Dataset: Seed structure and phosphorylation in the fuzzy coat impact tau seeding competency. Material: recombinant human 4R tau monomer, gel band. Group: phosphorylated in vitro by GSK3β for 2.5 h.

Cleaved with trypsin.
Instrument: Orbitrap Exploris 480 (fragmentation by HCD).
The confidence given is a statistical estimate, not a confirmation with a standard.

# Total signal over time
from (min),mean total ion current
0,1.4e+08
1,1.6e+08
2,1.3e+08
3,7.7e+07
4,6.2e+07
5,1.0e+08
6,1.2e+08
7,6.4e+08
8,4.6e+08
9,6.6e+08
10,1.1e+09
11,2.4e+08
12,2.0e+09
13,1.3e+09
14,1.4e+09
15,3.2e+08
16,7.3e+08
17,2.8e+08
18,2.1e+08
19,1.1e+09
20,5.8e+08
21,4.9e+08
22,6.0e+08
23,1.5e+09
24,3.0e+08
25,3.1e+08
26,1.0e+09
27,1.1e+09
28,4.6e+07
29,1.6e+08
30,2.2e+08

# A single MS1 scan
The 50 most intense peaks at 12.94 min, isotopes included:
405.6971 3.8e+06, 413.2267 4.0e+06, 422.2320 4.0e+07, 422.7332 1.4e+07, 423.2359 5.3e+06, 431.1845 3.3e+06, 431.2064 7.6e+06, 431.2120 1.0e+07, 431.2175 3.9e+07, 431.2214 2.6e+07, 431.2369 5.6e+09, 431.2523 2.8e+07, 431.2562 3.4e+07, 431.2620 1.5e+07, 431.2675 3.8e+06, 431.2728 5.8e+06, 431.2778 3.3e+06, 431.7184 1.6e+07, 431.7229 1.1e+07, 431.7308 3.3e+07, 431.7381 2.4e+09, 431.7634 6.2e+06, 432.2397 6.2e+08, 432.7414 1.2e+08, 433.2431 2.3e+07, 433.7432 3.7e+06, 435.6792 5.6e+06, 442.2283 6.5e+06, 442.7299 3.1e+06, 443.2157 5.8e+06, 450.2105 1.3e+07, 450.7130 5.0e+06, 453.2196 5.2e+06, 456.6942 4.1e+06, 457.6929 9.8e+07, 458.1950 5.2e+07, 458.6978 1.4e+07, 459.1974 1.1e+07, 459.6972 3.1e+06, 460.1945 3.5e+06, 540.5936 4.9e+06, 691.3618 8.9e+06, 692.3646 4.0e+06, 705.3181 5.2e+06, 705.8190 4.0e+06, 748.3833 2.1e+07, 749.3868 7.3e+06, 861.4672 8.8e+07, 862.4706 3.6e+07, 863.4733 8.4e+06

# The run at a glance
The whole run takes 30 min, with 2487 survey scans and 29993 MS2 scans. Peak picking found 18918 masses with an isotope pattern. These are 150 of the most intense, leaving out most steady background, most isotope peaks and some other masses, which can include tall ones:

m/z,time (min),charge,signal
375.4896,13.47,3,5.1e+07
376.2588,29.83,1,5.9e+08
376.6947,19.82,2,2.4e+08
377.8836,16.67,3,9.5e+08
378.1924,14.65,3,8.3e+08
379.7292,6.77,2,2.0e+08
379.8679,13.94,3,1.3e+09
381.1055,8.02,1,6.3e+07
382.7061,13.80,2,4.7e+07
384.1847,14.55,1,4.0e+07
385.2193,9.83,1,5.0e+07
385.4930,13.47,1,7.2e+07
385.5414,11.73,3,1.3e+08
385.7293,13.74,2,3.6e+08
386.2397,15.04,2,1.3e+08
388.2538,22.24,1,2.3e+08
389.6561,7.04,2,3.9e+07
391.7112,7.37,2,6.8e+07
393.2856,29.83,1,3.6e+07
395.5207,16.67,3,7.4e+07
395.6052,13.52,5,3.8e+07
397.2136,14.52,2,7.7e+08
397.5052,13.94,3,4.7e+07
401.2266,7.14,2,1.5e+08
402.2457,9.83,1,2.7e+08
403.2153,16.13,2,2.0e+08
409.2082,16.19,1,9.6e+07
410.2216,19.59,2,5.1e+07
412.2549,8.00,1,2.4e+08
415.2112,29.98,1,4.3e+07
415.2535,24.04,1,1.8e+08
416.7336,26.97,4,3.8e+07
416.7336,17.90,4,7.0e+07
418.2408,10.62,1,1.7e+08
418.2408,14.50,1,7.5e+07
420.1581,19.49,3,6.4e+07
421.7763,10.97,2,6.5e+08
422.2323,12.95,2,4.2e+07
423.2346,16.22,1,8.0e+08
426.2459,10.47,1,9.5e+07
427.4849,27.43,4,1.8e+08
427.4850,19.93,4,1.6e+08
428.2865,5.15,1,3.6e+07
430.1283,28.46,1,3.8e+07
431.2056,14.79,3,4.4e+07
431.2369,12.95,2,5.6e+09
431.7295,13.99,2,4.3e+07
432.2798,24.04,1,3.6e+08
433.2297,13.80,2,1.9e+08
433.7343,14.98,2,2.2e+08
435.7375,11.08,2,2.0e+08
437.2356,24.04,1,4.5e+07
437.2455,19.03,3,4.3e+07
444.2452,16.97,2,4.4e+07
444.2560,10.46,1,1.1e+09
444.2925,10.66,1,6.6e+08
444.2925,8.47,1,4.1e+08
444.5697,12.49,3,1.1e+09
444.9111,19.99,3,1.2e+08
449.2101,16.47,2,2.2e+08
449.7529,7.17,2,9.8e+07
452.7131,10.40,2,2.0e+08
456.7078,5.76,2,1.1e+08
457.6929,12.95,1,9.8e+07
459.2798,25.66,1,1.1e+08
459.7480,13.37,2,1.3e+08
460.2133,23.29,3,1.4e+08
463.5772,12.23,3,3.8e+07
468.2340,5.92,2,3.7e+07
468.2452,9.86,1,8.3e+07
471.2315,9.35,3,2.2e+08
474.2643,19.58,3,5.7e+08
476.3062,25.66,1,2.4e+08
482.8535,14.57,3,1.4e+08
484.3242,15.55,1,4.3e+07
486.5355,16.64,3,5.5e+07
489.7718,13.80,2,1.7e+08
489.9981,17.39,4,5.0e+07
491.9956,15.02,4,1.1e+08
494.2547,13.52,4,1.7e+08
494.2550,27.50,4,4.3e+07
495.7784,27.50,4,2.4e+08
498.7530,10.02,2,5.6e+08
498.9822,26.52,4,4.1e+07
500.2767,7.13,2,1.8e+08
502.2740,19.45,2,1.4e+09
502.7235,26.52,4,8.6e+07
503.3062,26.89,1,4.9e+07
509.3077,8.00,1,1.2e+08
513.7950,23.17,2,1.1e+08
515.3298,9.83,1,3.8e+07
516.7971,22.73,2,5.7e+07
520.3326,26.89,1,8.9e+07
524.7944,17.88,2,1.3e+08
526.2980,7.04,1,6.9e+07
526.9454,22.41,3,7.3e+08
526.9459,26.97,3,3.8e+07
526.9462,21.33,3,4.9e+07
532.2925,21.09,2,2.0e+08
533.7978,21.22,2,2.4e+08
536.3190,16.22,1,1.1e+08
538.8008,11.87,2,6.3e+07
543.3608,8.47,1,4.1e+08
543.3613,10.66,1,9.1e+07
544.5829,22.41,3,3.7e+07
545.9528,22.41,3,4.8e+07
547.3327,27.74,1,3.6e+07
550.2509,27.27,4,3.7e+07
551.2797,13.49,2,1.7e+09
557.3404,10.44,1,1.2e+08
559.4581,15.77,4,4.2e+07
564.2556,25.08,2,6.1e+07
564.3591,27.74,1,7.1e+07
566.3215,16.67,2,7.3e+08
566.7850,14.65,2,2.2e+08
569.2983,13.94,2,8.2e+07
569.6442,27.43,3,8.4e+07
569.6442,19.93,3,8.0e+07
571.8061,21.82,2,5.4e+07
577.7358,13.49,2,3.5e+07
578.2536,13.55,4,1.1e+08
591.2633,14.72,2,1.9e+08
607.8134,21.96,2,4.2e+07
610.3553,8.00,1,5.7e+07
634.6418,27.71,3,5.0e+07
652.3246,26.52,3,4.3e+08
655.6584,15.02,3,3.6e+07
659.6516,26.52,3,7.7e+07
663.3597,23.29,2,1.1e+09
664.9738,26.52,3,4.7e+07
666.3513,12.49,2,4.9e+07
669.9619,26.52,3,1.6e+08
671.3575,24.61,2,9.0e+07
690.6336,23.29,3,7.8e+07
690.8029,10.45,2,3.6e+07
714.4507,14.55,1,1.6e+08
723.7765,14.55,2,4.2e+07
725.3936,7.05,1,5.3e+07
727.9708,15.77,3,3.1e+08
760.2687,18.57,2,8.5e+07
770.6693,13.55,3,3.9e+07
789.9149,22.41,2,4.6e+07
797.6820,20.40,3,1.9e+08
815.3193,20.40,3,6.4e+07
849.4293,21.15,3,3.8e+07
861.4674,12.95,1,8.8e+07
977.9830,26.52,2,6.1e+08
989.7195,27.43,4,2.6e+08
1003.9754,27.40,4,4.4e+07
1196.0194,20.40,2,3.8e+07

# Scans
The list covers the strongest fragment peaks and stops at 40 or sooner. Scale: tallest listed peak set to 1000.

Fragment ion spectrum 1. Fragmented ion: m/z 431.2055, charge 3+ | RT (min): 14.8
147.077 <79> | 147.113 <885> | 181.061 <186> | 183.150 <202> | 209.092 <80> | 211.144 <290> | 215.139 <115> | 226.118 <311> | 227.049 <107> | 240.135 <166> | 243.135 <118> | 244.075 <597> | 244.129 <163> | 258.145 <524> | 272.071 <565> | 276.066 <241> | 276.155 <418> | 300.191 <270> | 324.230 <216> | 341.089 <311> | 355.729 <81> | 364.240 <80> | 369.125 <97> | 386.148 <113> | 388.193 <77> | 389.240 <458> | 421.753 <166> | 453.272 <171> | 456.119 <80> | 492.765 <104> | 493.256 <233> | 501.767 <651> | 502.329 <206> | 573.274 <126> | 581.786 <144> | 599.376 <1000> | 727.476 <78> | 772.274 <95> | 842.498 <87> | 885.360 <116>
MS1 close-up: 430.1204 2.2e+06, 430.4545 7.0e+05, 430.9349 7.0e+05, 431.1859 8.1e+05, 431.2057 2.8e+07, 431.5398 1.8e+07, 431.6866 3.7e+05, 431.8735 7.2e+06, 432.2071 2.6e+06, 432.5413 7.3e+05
Peptide: EC[Carbamidomethyl]C[Carbamidomethyl]DKPLLEK, very strong, 99%
From: Albumin (ALB, P02769, Bos taurus), a common contaminant
Peaks accounted for: [(147.11, "y1"), (183.15, "internal PL-CO"), (211.14, "internal PL"), (215.14, "internal LE-CO"), (243.14, "internal LE"), (244.13, "internal DK"), (258.15, "y2-H2O"), (272.07, "b2-H2O"), (276.07, "internal C[Carbamidomethyl]D"), (276.16, "y2"), (300.19, "y5²⁺"), (324.23, "internal PLL"), (355.73, "y6-NH3²⁺"), (364.24, "y6²⁺"), (388.19, "y9³⁺"), (389.24, "y3"), (421.75, "y7²⁺"), (453.27, "internal PLLE"), (492.77, "y8-H2O²⁺"), (493.26, "y8-NH3²⁺"), (501.77, "y8²⁺"), (502.33, "y4"), (573.27, "y9-NH3²⁺"), (581.79, "y9²⁺"), (599.38, "y5"), (727.48, "y6"), (772.27, "b6-H2O"), (842.50, "y7"), (885.36, "b7-H2O")]

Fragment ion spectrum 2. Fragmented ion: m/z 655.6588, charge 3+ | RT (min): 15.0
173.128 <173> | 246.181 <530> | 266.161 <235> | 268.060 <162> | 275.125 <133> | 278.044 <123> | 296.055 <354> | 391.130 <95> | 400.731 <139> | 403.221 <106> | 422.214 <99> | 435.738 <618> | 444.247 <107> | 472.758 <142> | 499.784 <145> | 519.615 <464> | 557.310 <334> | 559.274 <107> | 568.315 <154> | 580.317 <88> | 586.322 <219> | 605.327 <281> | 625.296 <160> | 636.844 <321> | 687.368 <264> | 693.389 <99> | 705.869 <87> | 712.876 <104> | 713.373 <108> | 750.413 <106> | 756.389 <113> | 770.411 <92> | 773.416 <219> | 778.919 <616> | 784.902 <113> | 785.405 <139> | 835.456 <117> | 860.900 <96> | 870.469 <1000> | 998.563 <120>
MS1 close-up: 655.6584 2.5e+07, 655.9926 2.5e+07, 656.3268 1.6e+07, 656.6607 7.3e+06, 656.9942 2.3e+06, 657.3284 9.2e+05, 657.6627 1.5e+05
Peptide: C[Trioxidation]GSLGNIHHKPGGGQVEVK, strong, 85%
From: Microtubule-associated protein tau (MAPT, P10636)
Peaks accounted for: [(246.18, "y2"), (266.16, "internal HK"), (268.06, "a3"), (275.13, "internal HH"), (278.04, "b3-H2O"), (296.06, "b3"), (391.13, "b4-H2O"), (403.22, "internal HHK"), (422.21, "internal GNIH"), (435.74, "y9²⁺"), (499.78, "y10²⁺"), (557.31, "y16³⁺"), (568.32, "y11²⁺"), (586.32, "y17³⁺"), (605.33, "y18³⁺"), (625.30, "b12²⁺"), (636.84, "y12²⁺"), (693.39, "y13²⁺"), (750.41, "y14²⁺"), (756.39, "y8-NH3"), (770.41, "y15-NH3²⁺"), (773.42, "y8"), (778.92, "y15²⁺"), (835.46, "y16²⁺"), (870.47, "y9"), (998.56, "y10")]

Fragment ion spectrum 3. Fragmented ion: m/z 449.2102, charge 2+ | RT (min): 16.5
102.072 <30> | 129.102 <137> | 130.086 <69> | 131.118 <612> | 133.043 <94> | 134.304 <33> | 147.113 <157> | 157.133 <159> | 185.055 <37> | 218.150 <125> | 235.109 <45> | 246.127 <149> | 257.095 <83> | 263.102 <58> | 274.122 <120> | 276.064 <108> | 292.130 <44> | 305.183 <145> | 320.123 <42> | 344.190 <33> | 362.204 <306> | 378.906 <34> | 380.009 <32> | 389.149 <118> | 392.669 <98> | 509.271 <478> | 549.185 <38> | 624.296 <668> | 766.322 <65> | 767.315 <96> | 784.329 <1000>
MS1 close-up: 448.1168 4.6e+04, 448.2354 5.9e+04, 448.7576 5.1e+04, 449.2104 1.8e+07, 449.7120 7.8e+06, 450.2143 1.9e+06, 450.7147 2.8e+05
Peptide: LC[Carbamidomethyl]DFGSAK, very strong, 99%
From: Glycogen synthase kinase-3 beta (GSK3B, P49841) (or a close relative)
Peaks accounted for: [(129.10, "y1-H2O"), (130.09, "y1-NH3"), (133.04, "immonium C(cam)"), (147.11, "y1"), (218.15, "y2"), (235.11, "internal DF-CO"), (246.13, "a2"), (263.10, "internal DF"), (274.12, "b2"), (276.06, "internal C[Carbamidomethyl]D"), (292.13, "internal FGS"), (305.18, "y3"), (320.12, "internal DFG"), (344.19, "y4-H2O"), (362.20, "y4"), (389.15, "b3"), (392.67, "y7²⁺"), (509.27, "y5"), (624.30, "y6"), (766.32, "y7-H2O"), (784.33, "y7")]

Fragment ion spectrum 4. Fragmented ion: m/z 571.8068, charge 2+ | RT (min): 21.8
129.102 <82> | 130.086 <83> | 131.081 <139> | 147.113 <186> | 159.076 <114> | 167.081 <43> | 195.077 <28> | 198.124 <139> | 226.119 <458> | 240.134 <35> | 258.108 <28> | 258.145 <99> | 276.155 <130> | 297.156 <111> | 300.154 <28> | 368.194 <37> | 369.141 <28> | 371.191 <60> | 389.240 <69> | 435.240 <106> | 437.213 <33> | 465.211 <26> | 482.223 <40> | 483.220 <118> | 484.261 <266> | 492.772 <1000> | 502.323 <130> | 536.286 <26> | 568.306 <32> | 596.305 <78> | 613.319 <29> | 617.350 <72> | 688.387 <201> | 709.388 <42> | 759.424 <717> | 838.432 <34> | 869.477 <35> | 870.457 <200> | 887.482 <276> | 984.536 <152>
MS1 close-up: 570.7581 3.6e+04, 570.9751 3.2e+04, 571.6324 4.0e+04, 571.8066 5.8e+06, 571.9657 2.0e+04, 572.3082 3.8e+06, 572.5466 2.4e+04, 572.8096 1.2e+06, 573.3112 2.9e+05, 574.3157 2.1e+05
Peptide: ASPQAADLLEK, very strong, 99%
From: Mitogen-activated protein kinase 13 (MAPK13, O15264)
Peaks accounted for: [(129.10, "y1-H2O"), (130.09, "y1-NH3"), (131.08, "a2"), (147.11, "y1"), (159.08, "b2"), (198.12, "internal PQ-CO"), (226.12, "internal PQ"), (258.11, "internal AAD"), (258.15, "y2-H2O"), (276.16, "y2"), (297.16, "internal PQA"), (300.15, "internal ADL"), (368.19, "internal PQAA"), (371.19, "internal AADL"), (389.24, "y3"), (435.24, "y8-H2O²⁺"), (437.21, "b5-H2O"), (483.22, "internal PQAAD"), (484.26, "y9-NH3²⁺"), (492.77, "y9²⁺"), (502.32, "y4"), (536.29, "y10²⁺"), (596.31, "internal PQAADL"), (617.35, "y5"), (688.39, "y6"), (759.42, "y7"), (869.48, "y8-H2O"), (870.46, "y8-NH3"), (887.48, "y8"), (984.54, "y9")]

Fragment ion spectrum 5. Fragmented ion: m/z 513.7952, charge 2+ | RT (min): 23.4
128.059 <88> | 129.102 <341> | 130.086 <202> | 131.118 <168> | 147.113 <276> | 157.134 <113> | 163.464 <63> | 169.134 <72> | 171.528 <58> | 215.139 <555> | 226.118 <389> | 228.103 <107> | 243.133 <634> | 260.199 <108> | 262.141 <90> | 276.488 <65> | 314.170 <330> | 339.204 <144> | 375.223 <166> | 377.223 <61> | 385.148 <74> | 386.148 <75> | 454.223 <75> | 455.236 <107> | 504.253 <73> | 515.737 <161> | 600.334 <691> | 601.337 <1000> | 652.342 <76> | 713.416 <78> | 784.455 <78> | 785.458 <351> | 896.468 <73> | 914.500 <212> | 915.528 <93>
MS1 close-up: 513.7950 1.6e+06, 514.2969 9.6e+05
Peptide: IEAIPQIDK, very strong, 99%
From: Glutathione S-transferase class-mu 26 kDa isozyme (P08515, Schistosoma japonicum)
Peaks accounted for: [(129.10, "y1-H2O"), (130.09, "y1-NH3"), (147.11, "y1"), (215.14, "a2"), (226.12, "internal PQ"), (243.13, "b2"), (262.14, "y2"), (314.17, "b3"), (339.20, "internal IPQ"), (375.22, "y3"), (600.33, "y5"), (713.42, "y6"), (784.46, "y7"), (896.47, "y8-NH3")]

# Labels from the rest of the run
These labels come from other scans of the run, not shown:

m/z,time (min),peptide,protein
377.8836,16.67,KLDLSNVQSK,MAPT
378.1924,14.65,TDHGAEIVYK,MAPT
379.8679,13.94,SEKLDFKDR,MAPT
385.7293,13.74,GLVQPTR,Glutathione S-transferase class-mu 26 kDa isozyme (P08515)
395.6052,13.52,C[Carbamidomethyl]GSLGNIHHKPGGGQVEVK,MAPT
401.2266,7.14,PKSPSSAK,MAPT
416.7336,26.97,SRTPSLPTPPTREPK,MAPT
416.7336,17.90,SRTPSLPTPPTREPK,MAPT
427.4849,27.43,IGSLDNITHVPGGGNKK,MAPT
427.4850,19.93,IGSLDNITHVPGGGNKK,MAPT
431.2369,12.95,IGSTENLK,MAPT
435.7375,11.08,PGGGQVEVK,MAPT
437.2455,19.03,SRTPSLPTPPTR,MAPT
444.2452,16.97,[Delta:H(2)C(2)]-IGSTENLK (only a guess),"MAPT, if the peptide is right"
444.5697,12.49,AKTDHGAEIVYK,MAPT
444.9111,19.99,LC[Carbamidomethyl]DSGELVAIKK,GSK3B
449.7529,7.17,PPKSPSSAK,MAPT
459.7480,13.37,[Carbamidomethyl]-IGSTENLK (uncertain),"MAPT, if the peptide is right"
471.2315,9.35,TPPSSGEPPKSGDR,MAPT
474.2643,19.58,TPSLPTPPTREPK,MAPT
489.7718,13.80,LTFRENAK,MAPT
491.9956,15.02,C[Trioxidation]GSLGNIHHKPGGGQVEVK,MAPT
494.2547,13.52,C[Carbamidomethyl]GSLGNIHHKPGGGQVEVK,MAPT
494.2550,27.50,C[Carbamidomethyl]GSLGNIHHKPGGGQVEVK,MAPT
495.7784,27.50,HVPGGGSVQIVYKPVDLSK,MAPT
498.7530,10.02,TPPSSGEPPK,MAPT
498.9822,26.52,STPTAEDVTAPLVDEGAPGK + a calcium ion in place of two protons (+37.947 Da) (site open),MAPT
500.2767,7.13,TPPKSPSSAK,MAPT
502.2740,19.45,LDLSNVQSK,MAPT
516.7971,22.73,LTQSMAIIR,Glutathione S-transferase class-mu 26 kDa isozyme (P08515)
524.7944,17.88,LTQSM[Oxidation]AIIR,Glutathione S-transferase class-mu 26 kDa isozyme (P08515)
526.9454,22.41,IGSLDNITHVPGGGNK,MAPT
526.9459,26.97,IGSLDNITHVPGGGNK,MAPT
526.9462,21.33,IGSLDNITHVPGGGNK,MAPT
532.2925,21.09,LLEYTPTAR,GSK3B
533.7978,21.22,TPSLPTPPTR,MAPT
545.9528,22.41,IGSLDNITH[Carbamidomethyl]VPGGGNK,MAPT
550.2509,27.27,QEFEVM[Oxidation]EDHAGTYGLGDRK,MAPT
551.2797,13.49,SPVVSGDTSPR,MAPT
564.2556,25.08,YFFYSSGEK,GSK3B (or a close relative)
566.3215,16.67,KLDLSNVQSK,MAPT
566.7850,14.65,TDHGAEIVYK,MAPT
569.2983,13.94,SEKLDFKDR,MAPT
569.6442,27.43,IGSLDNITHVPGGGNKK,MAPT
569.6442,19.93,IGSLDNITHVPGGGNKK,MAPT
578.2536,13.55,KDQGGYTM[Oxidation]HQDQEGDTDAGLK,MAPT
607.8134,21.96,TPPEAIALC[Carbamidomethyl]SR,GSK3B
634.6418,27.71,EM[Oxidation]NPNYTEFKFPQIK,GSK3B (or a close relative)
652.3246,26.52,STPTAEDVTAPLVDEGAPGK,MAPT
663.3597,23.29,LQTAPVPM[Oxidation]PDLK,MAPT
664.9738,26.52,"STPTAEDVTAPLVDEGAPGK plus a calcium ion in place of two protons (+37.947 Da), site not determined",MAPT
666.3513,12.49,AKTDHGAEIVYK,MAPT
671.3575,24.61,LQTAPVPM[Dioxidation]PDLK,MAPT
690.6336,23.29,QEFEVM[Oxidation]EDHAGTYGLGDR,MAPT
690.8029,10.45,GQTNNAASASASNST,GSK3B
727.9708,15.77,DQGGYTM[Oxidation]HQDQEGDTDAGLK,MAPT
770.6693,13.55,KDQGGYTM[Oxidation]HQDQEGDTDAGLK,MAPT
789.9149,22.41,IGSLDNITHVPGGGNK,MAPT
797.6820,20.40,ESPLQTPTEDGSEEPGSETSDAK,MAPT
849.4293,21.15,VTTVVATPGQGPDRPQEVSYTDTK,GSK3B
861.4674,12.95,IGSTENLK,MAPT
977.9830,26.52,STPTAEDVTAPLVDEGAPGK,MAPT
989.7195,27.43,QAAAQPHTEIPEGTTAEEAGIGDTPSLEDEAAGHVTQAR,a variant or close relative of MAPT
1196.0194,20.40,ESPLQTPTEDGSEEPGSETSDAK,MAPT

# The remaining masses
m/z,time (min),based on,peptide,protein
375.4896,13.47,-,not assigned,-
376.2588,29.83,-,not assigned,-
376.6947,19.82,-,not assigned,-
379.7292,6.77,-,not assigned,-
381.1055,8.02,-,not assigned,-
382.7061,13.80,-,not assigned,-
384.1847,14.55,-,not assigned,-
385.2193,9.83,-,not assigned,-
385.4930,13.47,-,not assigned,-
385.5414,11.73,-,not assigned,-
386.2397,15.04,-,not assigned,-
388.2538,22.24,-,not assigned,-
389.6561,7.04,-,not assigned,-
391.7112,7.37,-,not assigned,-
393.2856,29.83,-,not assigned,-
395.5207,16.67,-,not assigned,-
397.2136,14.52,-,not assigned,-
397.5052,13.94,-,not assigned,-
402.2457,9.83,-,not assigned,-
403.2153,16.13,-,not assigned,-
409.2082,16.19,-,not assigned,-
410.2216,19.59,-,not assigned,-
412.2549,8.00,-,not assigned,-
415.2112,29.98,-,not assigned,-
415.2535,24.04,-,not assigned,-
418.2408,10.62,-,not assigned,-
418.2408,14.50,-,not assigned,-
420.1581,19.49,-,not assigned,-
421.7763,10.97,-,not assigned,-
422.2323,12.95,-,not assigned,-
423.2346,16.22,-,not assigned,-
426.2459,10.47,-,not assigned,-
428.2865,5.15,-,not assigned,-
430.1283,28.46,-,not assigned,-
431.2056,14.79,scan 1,EC[Carbamidomethyl]C[Carbamidomethyl]DKPLLEK,"ALB of Bos taurus, a contaminant"
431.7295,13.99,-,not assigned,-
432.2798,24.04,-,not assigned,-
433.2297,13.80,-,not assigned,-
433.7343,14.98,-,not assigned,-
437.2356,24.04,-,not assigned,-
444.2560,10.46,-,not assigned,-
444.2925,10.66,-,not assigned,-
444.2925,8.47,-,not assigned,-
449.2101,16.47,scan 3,LC[Carbamidomethyl]DFGSAK,GSK3B (or a close relative)
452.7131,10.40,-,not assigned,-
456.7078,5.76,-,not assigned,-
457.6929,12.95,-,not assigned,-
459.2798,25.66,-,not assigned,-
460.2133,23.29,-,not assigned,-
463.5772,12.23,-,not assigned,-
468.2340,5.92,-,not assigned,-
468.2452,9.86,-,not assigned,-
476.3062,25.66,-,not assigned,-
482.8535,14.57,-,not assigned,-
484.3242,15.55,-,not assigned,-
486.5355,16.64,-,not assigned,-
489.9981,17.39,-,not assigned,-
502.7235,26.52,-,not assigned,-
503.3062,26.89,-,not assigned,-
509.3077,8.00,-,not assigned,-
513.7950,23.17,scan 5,IEAIPQIDK,Glutathione S-transferase class-mu 26 kDa isozyme (P08515)
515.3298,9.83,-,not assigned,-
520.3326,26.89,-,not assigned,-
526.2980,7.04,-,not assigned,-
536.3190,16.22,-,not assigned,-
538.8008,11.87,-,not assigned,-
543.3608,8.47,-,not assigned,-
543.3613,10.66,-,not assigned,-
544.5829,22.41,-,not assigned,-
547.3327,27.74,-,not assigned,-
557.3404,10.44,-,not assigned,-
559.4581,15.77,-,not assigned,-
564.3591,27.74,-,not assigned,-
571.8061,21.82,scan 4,ASPQAADLLEK,MAPK13
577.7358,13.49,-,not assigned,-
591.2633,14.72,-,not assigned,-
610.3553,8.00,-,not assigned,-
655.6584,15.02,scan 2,C[Trioxidation]GSLGNIHHKPGGGQVEVK,MAPT
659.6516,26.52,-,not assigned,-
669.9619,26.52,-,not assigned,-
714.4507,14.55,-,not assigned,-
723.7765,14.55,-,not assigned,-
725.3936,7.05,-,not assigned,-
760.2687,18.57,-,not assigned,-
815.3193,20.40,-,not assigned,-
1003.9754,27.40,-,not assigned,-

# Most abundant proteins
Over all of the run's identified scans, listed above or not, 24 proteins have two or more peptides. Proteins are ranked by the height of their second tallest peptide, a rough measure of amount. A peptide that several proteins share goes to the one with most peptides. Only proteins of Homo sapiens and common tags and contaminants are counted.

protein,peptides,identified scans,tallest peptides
"Microtubule-associated protein tau (MAPT, P10636)",183,885,5.6e+09 1.7e+09 1.4e+09
"Glycogen synthase kinase-3 beta (GSK3B, P49841)",39,98,2.2e+08 2.0e+08 1.2e+08
"Glutathione S-transferase class-mu 26 kDa isozyme (P08515, Schistosoma japonicum)",19,59,3.6e+08 1.3e+08 1.1e+08
"Albumin (ALB, P02769, Bos taurus), a common contaminant",33,41,4.4e+07 3.3e+07 3.1e+07
"Mitogen-activated protein kinase 13 (MAPK13, O15264)",17,44,5.4e+07 3.0e+07 2.6e+07
"Trypsin (P00761, Sus scrofa), a common contaminant",3,4,3.1e+08 2.1e+07 1.6e+06
"Keratin, type II cytoskeletal 1 (KRT1, P04264), a common contaminant",27,35,2.1e+07 1.4e+07 1.2e+07
"Keratin, type I cytoskeletal 10 (KRT10, P13645), a common contaminant",21,27,1.8e+07 1.4e+07 6.2e+06
"Keratin, type I cytoskeletal 9 (KRT9, P35527), a common contaminant",17,20,1.2e+07 1.0e+07 8.3e+06
"Keratin, type II cytoskeletal 2 epidermal (KRT2, P35908), a common contaminant",23,24,4.9e+06 4.9e+06 4.8e+06
"Nucleophosmin (NPM1, P06748)",3,3,6.0e+06 3.3e+06 2.1e+06
"Keratin, type II cytoskeletal 5 (KRT5, P13647), a common contaminant",6,6,1.8e+06 1.8e+06 6.6e+05
"Heat shock-related 70 kDa protein 2 (HSPA2, P54652) (or a close relative)",5,5,4.1e+06 1.7e+06 1.4e+06
"Alpha-S1-casein (CSN1S1, P02662, Bos taurus), a common contaminant",2,2,1.8e+06 8.8e+05
"Hornerin (HRNR, Q86YZ3), a common contaminant",11,13,2.0e+06 7.6e+05 5.0e+05
"Keratin, type II cytoskeletal 4 (KRT4, P19013), a common contaminant",6,6,8.7e+05 7.6e+05 6.7e+05
"Dermcidin (DCD, P81605), a common contaminant",4,4,7.0e+06 7.1e+05 6.8e+05
"Alpha-S2-casein (CSN1S2, P02663, Bos taurus), a common contaminant",4,4,1.7e+06 5.6e+05 4.8e+05
"Beta-lactoglobulin (LGB, P02754, Bos taurus), a common contaminant",4,5,1.4e+06 5.5e+05 4.4e+05
"Calmodulin-like protein 5 (CALML5, Q9NZT1), a common contaminant",3,3,1.1e+06 2.9e+05 0
"Heat shock cognate 71 kDa protein (HSPA8, P11142)",2,2,3.2e+05 2.4e+05
"Keratin, type I cytoskeletal 14 (KRT14, P02533) (or a close relative), a common contaminant",2,2,5.5e+05 2.2e+05
"Histone H2A type 1-A (H2AC1, Q96QV6) (or a close relative)",2,2,4.1e+06 1.2e+05
"60 kDa heat shock protein, mitochondrial (HSPD1, P10809)",2,2,2.1e+06 0